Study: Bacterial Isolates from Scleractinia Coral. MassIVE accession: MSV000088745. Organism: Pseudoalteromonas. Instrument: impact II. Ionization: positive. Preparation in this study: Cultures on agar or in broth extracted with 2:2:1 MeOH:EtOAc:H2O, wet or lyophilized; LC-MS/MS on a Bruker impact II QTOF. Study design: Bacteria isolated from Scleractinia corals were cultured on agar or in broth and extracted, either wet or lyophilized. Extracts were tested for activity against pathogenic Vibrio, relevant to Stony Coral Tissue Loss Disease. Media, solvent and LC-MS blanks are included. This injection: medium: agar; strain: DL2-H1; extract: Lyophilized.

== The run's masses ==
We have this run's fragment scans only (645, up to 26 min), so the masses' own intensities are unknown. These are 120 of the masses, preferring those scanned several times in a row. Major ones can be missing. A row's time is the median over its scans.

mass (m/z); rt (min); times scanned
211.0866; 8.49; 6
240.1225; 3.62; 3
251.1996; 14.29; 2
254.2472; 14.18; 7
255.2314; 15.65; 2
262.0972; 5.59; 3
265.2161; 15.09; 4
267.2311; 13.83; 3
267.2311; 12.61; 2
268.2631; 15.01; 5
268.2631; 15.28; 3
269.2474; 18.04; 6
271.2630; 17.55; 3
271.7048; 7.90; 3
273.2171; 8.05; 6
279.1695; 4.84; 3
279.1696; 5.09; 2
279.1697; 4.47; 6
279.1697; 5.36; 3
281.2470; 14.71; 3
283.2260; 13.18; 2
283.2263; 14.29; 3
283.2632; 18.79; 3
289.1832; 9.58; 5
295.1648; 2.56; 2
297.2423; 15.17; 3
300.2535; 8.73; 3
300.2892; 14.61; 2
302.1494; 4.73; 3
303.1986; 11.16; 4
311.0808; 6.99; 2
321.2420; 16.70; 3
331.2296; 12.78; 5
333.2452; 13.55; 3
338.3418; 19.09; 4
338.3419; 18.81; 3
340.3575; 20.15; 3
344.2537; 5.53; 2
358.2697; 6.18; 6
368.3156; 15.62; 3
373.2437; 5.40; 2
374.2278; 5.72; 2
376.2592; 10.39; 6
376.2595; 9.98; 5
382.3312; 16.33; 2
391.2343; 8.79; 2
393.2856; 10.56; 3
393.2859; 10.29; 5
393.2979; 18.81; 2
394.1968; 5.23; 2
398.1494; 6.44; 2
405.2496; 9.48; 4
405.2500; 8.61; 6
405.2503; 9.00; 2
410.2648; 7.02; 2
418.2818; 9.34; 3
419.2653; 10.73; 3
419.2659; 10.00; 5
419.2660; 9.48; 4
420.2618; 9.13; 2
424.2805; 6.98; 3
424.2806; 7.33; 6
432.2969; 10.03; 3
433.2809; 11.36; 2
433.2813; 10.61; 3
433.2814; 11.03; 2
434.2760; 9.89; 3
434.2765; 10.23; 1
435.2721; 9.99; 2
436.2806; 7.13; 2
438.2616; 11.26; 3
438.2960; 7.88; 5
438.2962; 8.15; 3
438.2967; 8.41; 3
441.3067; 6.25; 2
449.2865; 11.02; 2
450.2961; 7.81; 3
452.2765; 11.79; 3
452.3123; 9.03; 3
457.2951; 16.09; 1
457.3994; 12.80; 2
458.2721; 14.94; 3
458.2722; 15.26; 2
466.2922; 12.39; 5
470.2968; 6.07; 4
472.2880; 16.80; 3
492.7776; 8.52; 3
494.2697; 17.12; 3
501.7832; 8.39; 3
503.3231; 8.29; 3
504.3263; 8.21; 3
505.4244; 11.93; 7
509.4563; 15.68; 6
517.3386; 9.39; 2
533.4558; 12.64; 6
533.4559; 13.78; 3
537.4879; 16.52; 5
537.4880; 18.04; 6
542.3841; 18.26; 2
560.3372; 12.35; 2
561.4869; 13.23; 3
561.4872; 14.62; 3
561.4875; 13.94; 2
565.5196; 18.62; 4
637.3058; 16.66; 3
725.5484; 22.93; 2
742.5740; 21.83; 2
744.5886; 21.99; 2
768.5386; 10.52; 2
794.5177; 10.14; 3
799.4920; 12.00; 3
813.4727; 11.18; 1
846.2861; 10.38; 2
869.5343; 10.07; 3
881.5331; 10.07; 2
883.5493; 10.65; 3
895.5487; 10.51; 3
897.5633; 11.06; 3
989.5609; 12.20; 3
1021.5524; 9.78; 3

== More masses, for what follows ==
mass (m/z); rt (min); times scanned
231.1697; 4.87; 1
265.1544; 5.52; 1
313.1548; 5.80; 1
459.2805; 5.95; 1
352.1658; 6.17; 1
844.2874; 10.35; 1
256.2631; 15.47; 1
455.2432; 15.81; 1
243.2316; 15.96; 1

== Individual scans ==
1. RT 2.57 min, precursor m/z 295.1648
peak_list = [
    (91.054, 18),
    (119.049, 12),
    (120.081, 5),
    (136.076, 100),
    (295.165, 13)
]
[M+H]+ of C15H22N2O4: H-Tyr-Leu-OH, CC(C)CC(NC(=O)C(N)Cc1ccc(O)cc1)C(=O)O, or an isomer much like it. Likely class: Carboxylic acids and derivatives.
Candidates for C15H22N2O4 [M+H]+, with the chance of each:
  H-Tyr-Leu-OH, CC(C)CC(NC(=O)C(N)Cc1ccc(O)cc1)C(=O)O 40%
  H-Tyr-Ile-OH, CCC(C)C(NC(=O)C(N)Cc1ccc(O)cc1)C(=O)O 9%
  something else 51%
Peaks:
  295.165 C15H23N2O4+ precursor
  136.076 C8H10NO+
  120.081 C8H10N+
  119.049 C8H7O+
  91.054 C7H7+

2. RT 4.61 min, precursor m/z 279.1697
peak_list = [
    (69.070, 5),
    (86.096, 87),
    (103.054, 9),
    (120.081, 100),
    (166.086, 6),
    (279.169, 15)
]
Level 2: H-Leu-Phe-OH | C15H22N2O3 | [M+H]+ | C(=O)(O)C(Cc1ccccc1)NC(=O)C(N)CC(C)C No standard was run, so an isomer is possible. Class: Carboxylic acids and derivatives.
Peaks:
  279.169 C15H23N2O3+ precursor
  166.086 C9H12NO2+
  120.081 C8H10N+
  103.054 C8H7+
  86.096 C5H12N+
  69.070 C5H9+

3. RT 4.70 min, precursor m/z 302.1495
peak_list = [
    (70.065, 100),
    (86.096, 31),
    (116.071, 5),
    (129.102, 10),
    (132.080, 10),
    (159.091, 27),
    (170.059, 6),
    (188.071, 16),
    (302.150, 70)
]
Likely prolyltryptophan, O=C(O)C(Cc1c[nH]c2ccccc12)NC(=O)C1CCCN1 or a close isomer (C16H19N3O3, [M+H]+). Likely class: Carboxylic acids and derivatives.
Peaks:
  302.150 C16H20N3O3+ precursor
  188.071 C11H10NO2+
  170.059 C11H8NO+
  159.091 C10H11N2+
  132.080 C9H10N+
  129.102 C6H13N2O+
  116.071 C5H10NO2+
  86.096 C5H12N+
  70.065 C4H8N+

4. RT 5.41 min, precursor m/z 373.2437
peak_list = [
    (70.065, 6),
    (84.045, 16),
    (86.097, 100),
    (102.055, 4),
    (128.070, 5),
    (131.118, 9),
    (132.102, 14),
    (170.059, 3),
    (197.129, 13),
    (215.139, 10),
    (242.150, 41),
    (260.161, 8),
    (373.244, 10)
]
[M+H]+ of C17H32N4O5; a weak lead is Gln-Leu-Ile, CCC(C)C(NC(=O)C(CC(C)C)NC(=O)C(N)CCC(N)=O)C(=O)O or something close to it.
Peaks:
  373.244 C17H33N4O5+ precursor
  260.161 C11H22N3O4+
  242.150 C11H20N3O3+
  215.139 C10H19N2O3+
  197.129 C10H17N2O2+
  132.102 C6H14NO2+
  131.118 C6H15N2O+
  128.070 C6H10NO2+
  102.055 C4H8NO2+
  86.097 C5H12N+
  84.045 C4H6NO+
  70.065 C4H8N+

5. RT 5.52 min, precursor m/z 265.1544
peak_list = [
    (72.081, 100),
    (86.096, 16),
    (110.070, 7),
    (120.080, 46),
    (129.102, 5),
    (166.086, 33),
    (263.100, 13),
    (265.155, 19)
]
Likely Valylphenylalanine, CC(C)C(N)C(=O)NC(Cc1ccccc1)C(=O)O or a close isomer (C14H20N2O3, [M+H]+). Likely class: Carboxylic acids and derivatives.
Peaks:
  265.155 C14H21N2O3+ precursor
  166.086 C9H12NO2+ (C5H9NO lost)
  129.102 C6H13N2O+
  120.080 C8H10N+
  86.096 C5H12N+
  72.081 C4H10N+

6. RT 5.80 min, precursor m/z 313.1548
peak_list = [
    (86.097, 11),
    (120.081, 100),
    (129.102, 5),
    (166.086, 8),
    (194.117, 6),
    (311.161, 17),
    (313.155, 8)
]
[M+H]+ of C18H20N2O3: Phe-Phe, NC(Cc1ccccc1)C(=O)NC(Cc1ccccc1)C(=O)O, or an isomer much like it. Likely class: Carboxylic acids and derivatives.
Peaks:
  313.155 C18H21N2O3+ precursor
  194.117 C11H16NO2+
  166.086 C9H12NO2+
  129.102 C6H13N2O+
  120.081 C8H10N+
  86.097 C5H12N+

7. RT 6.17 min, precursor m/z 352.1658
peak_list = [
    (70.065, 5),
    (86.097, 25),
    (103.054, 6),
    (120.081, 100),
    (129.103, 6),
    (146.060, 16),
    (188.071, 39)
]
[M+H]+ of C20H21N3O3: H-phe-trp-oh, NC(Cc1ccccc1)C(=O)NC(Cc1c[nH]c2ccccc12)C(=O)O, or an isomer much like it. Likely class: Carboxylic acids and derivatives.
Peaks:
  188.071 C11H10NO2+
  146.060 C9H8NO+
  129.103 C6H13N2O+
  120.081 C8H10N+
  103.054 C8H7+
  86.097 C5H12N+
  70.065 C4H8N+

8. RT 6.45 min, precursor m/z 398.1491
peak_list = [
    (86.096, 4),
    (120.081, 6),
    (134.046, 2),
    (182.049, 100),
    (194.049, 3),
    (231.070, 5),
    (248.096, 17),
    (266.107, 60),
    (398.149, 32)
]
Tentatively 2-Methylthioribosyl-trans-zeatin, CSc1nc(NCC=C(C)CO)c2ncn(C3OC(CO)C(O)C3O)c2n1 (C16H23N5O5S, [M+H]+).
Candidates for C16H23N5O5S [M+H]+, with the chance of each:
  2-Methylthioribosyl-trans-zeatin, CSc1nc(NCC=C(C)CO)c2ncn(C3OC(CO)C(O)C3O)c2n1 70%
  something else 30%
Peaks:
  398.149 C16H24N5O5S+ precursor
  266.107 C11H16N5OS+
  120.081 C8H10N+
  86.096 C5H12N+

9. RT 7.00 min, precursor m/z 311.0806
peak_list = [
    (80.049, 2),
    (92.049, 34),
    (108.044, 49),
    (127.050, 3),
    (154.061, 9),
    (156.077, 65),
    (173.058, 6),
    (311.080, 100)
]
Neutral formula C12H14N4O4S ([M+H]+); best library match Sulfadimethoxine, SMILES COc1cc(NS(=O)(=O)c2ccc(N)cc2)nc(OC)n1. (Benzenoids > Benzene and substituted derivatives).
Peaks:
  311.080 C12H15N4O4S+ precursor
  156.077 C6H10N3O2+ (*Nc1cc(OC)nc(OC)n1)
  154.061 C6H8N3O2+ (*Nc1cc(OC)nc(OC)n1)
  127.050 C5H7N2O2+
  108.044 C6H6NO+
  92.049 C6H6N+ (*c1ccc(N)cc1)
  80.049 C5H6N+

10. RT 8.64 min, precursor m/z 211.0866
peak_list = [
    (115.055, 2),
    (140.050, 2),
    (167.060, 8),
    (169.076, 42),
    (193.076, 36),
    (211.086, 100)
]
[M+H]+ of C13H10N2O, probably 1-acetyl beta carboline, CC(=O)c1nccc2c1[nH]c1ccccc12.
Candidates for C13H10N2O [M+H]+, with the chance of each:
  1-acetyl beta carboline, CC(=O)c1nccc2c1[nH]c1ccccc12 74%
  1-(3H-benzo[e]benzimidazol-2-yl)ethanone, CC(=O)c1nc2c(ccc3ccccc32)[nH]1 5%
  something else 21%
Peaks:
  211.086 C13H11N2O+ precursor
  193.076 C13H9N2+ (H2O lost)
  169.076 C11H9N2+ (C2H2O lost)
  167.060 C11H7N2+ (C2H4O lost)
  115.055 C9H7+ (C4H4N2O lost)

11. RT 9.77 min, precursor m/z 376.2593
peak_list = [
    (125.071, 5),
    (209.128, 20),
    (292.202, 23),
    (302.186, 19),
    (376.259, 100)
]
[M+H]+ of C21H33N3O3, probably CC(C)(C)C(=O)Nc1cc(NC(=O)C(C)(C)C)cc(NC(=O)C(C)(C)C)c1. Likely class: Benzene and substituted derivatives.
Candidates for C21H33N3O3 [M+H]+, with the chance of each:
  CC(C)(C)C(=O)Nc1cc(NC(=O)C(C)(C)C)cc(NC(=O)C(C)(C)C)c1 72%
  something else 28%
Peaks:
  376.259 C21H34N3O3+ precursor
  302.186 C17H24N3O2+ (C4H10O lost)
  292.202 C16H26N3O2+ (*Nc1cc(NC(=O)C(C)(C)C)cc(NC(=O)C(C)(C)C)c1)
  209.128 C11H17N2O2+
  125.071 C6H9N2O+

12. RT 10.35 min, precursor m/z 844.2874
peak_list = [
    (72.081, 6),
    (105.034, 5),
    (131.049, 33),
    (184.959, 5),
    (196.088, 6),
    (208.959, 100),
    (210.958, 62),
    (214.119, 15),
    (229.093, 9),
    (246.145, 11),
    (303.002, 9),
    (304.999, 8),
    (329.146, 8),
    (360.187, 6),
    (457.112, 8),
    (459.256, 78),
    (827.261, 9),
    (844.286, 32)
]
[M+H]+ of C38H50BrN7O10; a weak lead is Philipimycin, CCC(C)C1NC(=O)C(CC(N)=O)NC(=O)C(CC(N)=O)NC(=O)C(C(C)C)NC(=O)C(NC(=O)C=CC=CC=CC=Cc2ccc(O)c(Br)c2)C(C)OC1=O or something close to it. Likely class: Peptidomimetics.
Candidates for C38H50BrN7O10 [M+H]+, with the chance of each:
  Philipimycin, CCC(C)C1NC(=O)C(CC(N)=O)NC(=O)C(CC(N)=O)NC(=O)C(C(C)C)NC(=O)C(NC(=O)C=CC=CC=CC=Cc2ccc(O)c(Br)c2)C(C)OC1=O 14%
  Bromoalterochromide A', CC(C)CC1NC(=O)C(CC(N)=O)NC(=O)C(CC(N)=O)NC(=O)C(C(C)C)NC(=O)C(NC(=O)C=CC=CC=CC=Cc2ccc(O)c(Br)c2)C(C)OC1=O 11%
  something else 75%
Peaks:
  844.286 C38H51BrN7O10+ precursor
  827.261 C38H48BrN6O10+ (NH3 lost)
  214.119 C9H16N3O3+
  208.959 C9H6BrO+
  184.959 C7H6BrO+
  131.049 C9H7O+
  105.034 C7H5O+
  72.081 C4H10N+

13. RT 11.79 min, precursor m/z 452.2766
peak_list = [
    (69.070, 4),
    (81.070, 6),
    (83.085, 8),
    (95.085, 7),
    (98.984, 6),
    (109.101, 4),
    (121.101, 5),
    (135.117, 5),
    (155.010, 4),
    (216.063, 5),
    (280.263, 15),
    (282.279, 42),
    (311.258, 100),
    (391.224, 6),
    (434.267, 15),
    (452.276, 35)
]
Level 3: LPE 16:1 | C21H42NO7P | [M+H]+.
Peaks:
  452.276 C21H43NO7P+ precursor
  434.267 C21H41NO6P+ (H2O lost)
  391.224 C19H36O6P+ (C2H7NO lost)
  311.258 C19H35O3+
  282.279 C18H36NO+
  280.263 C18H34NO+
  216.063 C5H15NO6P+
  135.117 C10H15+
  121.101 C9H13+
  98.984 H4O4P+
  95.085 C7H11+
  83.085 C6H11+
  81.070 C6H9+

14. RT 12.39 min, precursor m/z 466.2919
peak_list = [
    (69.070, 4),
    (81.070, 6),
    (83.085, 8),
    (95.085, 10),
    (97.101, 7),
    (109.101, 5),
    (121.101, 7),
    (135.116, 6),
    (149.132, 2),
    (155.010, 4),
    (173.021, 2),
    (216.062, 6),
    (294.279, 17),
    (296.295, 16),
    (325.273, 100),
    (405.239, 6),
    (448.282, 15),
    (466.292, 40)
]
Lipid: LPE 17:1 (C22H44NO7P, [M+H]+).
Peaks:
  466.292 C22H45NO7P+ precursor
  448.282 C22H43NO6P+ (H2O lost)
  405.239 C20H38O6P+ (C2H7NO lost)
  325.273 C20H37O3+
  296.295 C19H38NO+
  294.279 C19H36NO+
  216.062 C5H15NO6P+
  155.010 C3H8O5P+
  135.116 C10H15+
  121.101 C9H13+
  109.101 C8H13+
  97.101 C7H13+
  95.085 C7H11+
  83.085 C6H11+
  81.070 C6H9+
  69.070 C5H9+

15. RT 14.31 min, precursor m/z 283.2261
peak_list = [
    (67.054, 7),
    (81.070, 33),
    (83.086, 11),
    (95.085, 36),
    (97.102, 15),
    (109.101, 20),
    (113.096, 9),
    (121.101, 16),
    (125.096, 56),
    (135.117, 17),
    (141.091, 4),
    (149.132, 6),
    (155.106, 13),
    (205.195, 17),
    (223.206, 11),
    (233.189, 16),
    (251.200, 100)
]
A weak lead: FA 16:2;O methyl ester, C17H30O3, [M+H]+.
Peaks:
  251.200 C16H27O2+ (CH4O lost)
  233.189 C16H25O+
  223.206 C15H27O+ (C2H4O2 lost)
  205.195 C15H25+ (C2H6O3 lost)
  155.106 C9H15O2+
  149.132 C11H17+
  141.091 C8H13O2+
  135.117 C10H15+
  125.096 C8H13O+
  121.101 C9H13+
  113.096 C7H13O+
  109.101 C8H13+
  97.102 C7H13+
  95.085 C7H11+
  83.086 C6H11+
  81.070 C6H9+
  67.054 C5H7+

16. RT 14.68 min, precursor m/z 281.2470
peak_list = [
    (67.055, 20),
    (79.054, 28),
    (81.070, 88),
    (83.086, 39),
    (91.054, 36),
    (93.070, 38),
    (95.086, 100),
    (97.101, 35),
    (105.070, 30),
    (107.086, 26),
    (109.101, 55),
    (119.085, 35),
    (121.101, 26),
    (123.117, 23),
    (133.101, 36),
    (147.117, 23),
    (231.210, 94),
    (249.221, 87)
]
A weak lead: FA 17:2 methyl ester, C18H32O2, [M+H]+.
Peaks:
  249.221 C17H29O+ (CH4O lost)
  231.210 C17H27+
  147.117 C11H15+
  133.101 C10H13+
  123.117 C9H15+
  121.101 C9H13+
  119.085 C9H11+
  109.101 C8H13+
  107.086 C8H11+
  105.070 C8H9+
  97.101 C7H13+
  95.086 C7H11+
  93.070 C7H9+
  91.054 C7H7+
  83.086 C6H11+
  81.070 C6H9+
  79.054 C6H7+
  67.055 C5H7+

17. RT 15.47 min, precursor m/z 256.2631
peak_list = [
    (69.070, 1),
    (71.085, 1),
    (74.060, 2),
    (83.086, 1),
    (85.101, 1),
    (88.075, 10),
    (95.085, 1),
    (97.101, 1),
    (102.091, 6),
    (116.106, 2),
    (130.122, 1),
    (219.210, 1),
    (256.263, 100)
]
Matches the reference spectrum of Palmitamide. Formula C16H33NO, ion [M+H]+, structure C(CCCCCCCCCCCCCC)C(N)=O. The spectrum does not place double bonds or branches. (Fatty Acyls).
Peaks:
  256.263 C16H34NO+ precursor
  130.122 C7H16NO+
  116.106 C6H14NO+
  102.091 C5H12NO+
  97.101 C7H13+
  95.085 C7H11+
  88.075 C4H10NO+
  85.101 C6H13+
  83.086 C6H11+
  74.060 C3H8NO+
  71.085 C5H11+
  69.070 C5H9+

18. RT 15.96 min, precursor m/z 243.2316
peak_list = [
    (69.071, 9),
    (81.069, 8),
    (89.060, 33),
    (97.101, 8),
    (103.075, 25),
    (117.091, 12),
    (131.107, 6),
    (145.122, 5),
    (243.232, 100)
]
Likely Pentadecanoic acid, CCCCCCCCCCCCCCC(=O)O or a close isomer (C15H30O2, [M+H]+). Likely class: Fatty Acyls.
Candidates for C15H30O2 [M+H]+, with the chance of each:
  Pentadecanoic acid, CCCCCCCCCCCCCCC(=O)O 37%
  Methyl tetradecanoate, CCCCCCCCCCCCCC(=O)OC 7%
  something else 56%
Peaks:
  243.232 C15H31O2+ precursor
  145.122 C8H17O2+ (C7H14 lost)
  131.107 C7H15O2+
  117.091 C6H13O2+
  103.075 C5H11O2+
  97.101 C7H13+
  81.069 C6H9+
  69.071 C5H9+

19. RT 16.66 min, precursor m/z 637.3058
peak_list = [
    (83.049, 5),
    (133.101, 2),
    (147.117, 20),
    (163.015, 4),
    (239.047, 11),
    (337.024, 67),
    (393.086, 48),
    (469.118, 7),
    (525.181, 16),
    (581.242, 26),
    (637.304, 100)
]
Tentatively CC(C)(C)c1ccc(OP2(=O)OCC3(CO2)COP(=O)(Oc2ccc(C(C)(C)C)cc2C(C)(C)C)OC3)c(C(C)(C)C)c1 (C33H50O8P2, [M+H]+).
Candidates for C33H50O8P2 [M+H]+, with the chance of each:
  CC(C)(C)c1ccc(OP2(=O)OCC3(CO2)COP(=O)(Oc2ccc(C(C)(C)C)cc2C(C)(C)C)OC3)c(C(C)(C)C)c1 64%
  something else 36%
Peaks:
  637.304 C33H51O8P2+ precursor
  581.242 C29H43O8P2+ (C4H8 lost)
  525.181 C25H35O8P2+
  469.118 C21H27O8P2+
  393.086 C15H23O8P2+
  337.024 C11H15O8P2+
  239.047 C11H12O4P+
  163.015 C5H8O4P+
  147.117 C11H15+
  83.049 C5H7O+

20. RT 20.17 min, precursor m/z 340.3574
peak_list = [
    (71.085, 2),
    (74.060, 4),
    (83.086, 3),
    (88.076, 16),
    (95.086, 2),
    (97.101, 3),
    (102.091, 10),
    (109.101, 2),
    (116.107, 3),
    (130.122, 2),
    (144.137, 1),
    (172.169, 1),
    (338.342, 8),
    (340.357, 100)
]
[M+H]+ of C22H45NO; a weak lead is Docosanamide, CCCCCCCCCCCCCCCCCCCCCC(N)=O or something close to it. Likely class: Fatty Acyls.
Peaks:
  340.357 C22H46NO+ precursor
  172.169 C10H22NO+
  144.137 C8H18NO+
  130.122 C7H16NO+
  116.107 C6H14NO+
  109.101 C8H13+
  102.091 C5H12NO+
  97.101 C7H13+
  95.086 C7H11+
  88.076 C4H10NO+
  83.086 C6H11+
  74.060 C3H8NO+
  71.085 C5H11+

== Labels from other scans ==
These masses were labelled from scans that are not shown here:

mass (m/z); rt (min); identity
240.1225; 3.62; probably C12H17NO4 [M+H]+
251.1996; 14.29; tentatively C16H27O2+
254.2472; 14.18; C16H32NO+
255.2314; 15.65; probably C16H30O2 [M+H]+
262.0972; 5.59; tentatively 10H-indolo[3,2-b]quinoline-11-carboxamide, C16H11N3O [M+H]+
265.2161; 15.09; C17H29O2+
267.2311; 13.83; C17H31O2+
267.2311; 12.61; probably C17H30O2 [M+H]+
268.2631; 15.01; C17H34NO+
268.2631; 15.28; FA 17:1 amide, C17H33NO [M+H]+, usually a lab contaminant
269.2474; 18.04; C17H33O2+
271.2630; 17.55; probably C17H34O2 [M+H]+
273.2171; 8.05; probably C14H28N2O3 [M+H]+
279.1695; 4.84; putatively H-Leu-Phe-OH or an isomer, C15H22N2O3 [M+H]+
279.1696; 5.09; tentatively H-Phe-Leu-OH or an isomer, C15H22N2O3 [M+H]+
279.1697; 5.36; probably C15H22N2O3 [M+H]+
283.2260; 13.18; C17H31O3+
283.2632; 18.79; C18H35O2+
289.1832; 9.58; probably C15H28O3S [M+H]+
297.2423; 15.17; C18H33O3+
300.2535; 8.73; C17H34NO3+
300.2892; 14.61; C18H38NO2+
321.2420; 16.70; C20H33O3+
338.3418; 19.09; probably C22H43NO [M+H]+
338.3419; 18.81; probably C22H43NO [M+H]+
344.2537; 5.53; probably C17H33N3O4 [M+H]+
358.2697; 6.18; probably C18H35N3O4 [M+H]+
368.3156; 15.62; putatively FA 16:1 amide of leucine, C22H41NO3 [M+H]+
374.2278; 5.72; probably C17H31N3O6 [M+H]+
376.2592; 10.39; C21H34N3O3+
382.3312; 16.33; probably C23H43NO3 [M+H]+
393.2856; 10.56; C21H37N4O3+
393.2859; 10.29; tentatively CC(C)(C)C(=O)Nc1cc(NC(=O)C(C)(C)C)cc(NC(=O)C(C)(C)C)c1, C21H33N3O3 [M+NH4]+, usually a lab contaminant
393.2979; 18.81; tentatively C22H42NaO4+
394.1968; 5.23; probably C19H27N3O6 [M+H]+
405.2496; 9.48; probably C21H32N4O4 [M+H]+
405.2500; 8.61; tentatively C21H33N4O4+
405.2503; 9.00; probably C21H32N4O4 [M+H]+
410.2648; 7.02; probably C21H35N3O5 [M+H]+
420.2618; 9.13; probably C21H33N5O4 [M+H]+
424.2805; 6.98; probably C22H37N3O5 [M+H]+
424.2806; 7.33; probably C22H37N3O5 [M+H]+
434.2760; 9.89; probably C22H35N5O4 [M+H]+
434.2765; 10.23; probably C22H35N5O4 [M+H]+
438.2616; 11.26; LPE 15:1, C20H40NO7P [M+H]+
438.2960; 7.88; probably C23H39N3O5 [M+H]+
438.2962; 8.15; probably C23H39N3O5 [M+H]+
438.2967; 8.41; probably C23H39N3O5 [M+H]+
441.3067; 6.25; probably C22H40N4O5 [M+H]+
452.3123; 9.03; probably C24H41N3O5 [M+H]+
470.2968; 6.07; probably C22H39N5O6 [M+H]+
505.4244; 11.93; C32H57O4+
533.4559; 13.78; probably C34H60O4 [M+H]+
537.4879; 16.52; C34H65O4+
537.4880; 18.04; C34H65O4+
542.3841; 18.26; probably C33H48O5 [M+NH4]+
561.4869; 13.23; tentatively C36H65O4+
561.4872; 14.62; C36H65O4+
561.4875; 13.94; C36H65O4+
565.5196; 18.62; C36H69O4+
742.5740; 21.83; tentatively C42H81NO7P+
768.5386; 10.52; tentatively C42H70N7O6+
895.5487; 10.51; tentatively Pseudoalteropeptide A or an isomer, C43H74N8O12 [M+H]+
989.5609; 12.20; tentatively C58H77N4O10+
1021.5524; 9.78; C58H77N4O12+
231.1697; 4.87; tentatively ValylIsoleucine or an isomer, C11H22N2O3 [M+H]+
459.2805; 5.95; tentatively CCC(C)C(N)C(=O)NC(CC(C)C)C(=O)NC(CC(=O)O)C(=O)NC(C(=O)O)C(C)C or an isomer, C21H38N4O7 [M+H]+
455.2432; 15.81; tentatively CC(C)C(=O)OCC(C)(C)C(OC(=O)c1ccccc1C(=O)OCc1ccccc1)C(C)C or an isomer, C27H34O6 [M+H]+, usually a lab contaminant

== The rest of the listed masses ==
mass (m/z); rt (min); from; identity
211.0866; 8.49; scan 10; likely 1-acetyl beta carboline, C13H10N2O [M+H]+
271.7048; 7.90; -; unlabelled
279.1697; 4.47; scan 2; putatively H-Leu-Phe-OH or an isomer, C15H22N2O3 [M+H]+
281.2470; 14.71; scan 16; tentatively FA 17:2 methyl ester, C18H32O2 [M+H]+
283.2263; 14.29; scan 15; tentatively FA 16:2;O methyl ester, C17H30O3 [M+H]+
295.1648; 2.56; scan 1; H-Tyr-Leu-OH or an isomer, C15H22N2O4 [M+H]+
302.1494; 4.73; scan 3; likely prolyltryptophan or an isomer, C16H19N3O3 [M+H]+
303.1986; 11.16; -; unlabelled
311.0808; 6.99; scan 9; putatively Sulfadimethoxine, C12H14N4O4S [M+H]+, often an added standard
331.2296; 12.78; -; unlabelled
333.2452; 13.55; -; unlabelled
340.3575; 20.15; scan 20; tentatively Docosanamide or an isomer, C22H45NO [M+H]+, usually a lab contaminant
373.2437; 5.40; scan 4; tentatively Gln-Leu-Ile or an isomer, C17H32N4O5 [M+H]+
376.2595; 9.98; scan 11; likely CC(C)(C)C(=O)Nc1cc(NC(=O)C(C)(C)C)cc(NC(=O)C(C)(C)C)c1, C21H33N3O3 [M+H]+, usually a lab contaminant
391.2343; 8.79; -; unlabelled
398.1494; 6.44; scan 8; tentatively 2-Methylthioribosyl-trans-zeatin, C16H23N5O5S [M+H]+
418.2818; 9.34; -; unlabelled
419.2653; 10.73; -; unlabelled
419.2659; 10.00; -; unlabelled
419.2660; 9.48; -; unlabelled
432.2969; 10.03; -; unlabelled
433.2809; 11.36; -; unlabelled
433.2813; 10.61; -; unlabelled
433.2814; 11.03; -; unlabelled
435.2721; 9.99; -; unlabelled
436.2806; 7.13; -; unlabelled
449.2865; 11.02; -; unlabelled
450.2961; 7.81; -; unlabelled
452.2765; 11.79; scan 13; LPE 16:1, C21H42NO7P [M+H]+
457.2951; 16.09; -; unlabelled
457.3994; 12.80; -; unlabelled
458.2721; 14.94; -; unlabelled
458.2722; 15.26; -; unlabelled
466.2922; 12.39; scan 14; LPE 17:1, C22H44NO7P [M+H]+
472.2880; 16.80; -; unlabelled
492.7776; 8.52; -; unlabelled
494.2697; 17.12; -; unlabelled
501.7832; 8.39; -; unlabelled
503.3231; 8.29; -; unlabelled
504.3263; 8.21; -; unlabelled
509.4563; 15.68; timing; probably [2M+H]+ of the molecule that gives 255.2314 (C16H30O2)
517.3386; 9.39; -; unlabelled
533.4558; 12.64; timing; probably [2M+H]+ of the molecule that gives 267.2311 (C17H30O2)
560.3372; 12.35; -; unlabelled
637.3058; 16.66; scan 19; tentatively CC(C)(C)c1ccc(OP2(=O)OCC3(CO2)COP(=O)(Oc2ccc(C(C)(C)C)cc2C(C)(C)C)OC3)c(C(C)(C)C)c1, C33H50O8P2 [M+H]+, usually a lab contaminant
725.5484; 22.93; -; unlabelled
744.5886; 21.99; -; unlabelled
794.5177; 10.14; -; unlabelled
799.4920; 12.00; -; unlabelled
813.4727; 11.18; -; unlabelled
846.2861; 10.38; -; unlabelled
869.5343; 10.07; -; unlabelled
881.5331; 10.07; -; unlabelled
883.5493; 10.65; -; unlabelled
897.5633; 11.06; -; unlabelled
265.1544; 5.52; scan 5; likely Valylphenylalanine or an isomer, C14H20N2O3 [M+H]+
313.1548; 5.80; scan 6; Phe-Phe or an isomer, C18H20N2O3 [M+H]+
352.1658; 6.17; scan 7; H-phe-trp-oh or an isomer, C20H21N3O3 [M+H]+
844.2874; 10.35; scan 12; tentatively Philipimycin or an isomer, C38H50BrN7O10 [M+H]+
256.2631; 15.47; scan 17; putatively Palmitamide or an isomer, C16H33NO [M+H]+, usually a lab contaminant
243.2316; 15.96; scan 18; likely Pentadecanoic acid or an isomer, C15H30O2 [M+H]+

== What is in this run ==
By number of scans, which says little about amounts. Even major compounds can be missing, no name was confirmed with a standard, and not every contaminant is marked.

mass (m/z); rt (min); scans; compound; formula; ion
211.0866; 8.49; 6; likely 1-acetyl beta carboline; C13H10N2O; [M+H]+
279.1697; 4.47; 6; putatively H-Leu-Phe-OH or an isomer; C15H22N2O3; [M+H]+
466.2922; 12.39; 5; LPE 17:1; C22H44NO7P; [M+H]+
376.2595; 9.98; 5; likely CC(C)(C)C(=O)Nc1cc(NC(=O)C(C)(C)C)cc(NC(=O)C(C)(C)C)c1, usually a lab contaminant; C21H33N3O3; [M+H]+
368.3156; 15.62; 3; putatively FA 16:1 amide of leucine; C22H41NO3; [M+H]+
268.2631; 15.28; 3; FA 17:1 amide, usually a lab contaminant; C17H33NO; [M+H]+
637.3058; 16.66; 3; tentatively CC(C)(C)c1ccc(OP2(=O)OCC3(CO2)COP(=O)(Oc2ccc(C(C)(C)C)cc2C(C)(C)C)OC3)c(C(C)(C)C)c1, usually a lab contaminant; C33H50O8P2; [M+H]+
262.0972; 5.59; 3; tentatively 10H-indolo[3,2-b]quinoline-11-carboxamide; C16H11N3O; [M+H]+
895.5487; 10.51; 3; tentatively Pseudoalteropeptide A or an isomer; C43H74N8O12; [M+H]+
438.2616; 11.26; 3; LPE 15:1; C20H40NO7P; [M+H]+
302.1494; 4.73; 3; likely prolyltryptophan or an isomer; C16H19N3O3; [M+H]+
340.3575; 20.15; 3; tentatively Docosanamide or an isomer, usually a lab contaminant; C22H45NO; [M+H]+
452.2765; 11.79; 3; LPE 16:1; C21H42NO7P; [M+H]+
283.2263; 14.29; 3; tentatively FA 16:2;O methyl ester; C17H30O3; [M+H]+
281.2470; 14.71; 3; tentatively FA 17:2 methyl ester; C18H32O2; [M+H]+
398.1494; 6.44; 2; tentatively 2-Methylthioribosyl-trans-zeatin; C16H23N5O5S; [M+H]+
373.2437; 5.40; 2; tentatively Gln-Leu-Ile or an isomer; C17H32N4O5; [M+H]+
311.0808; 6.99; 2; putatively Sulfadimethoxine, often an added standard; C12H14N4O4S; [M+H]+
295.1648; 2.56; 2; H-Tyr-Leu-OH or an isomer; C15H22N2O4; [M+H]+
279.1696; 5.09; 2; tentatively H-Phe-Leu-OH or an isomer; C15H22N2O3; [M+H]+
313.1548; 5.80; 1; Phe-Phe or an isomer; C18H20N2O3; [M+H]+
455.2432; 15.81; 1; tentatively CC(C)C(=O)OCC(C)(C)C(OC(=O)c1ccccc1C(=O)OCc1ccccc1)C(C)C or an isomer, usually a lab contaminant; C27H34O6; [M+H]+
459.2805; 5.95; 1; tentatively CCC(C)C(N)C(=O)NC(CC(C)C)C(=O)NC(CC(=O)O)C(=O)NC(C(=O)O)C(C)C or an isomer; C21H38N4O7; [M+H]+
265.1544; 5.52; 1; likely Valylphenylalanine or an isomer; C14H20N2O3; [M+H]+
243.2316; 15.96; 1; likely Pentadecanoic acid or an isomer; C15H30O2; [M+H]+
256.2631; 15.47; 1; putatively Palmitamide or an isomer, usually a lab contaminant; C16H33NO; [M+H]+
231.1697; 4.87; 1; tentatively ValylIsoleucine or an isomer; C11H22N2O3; [M+H]+
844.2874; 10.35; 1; tentatively Philipimycin or an isomer; C38H50BrN7O10; [M+H]+
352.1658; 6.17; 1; H-phe-trp-oh or an isomer; C20H21N3O3; [M+H]+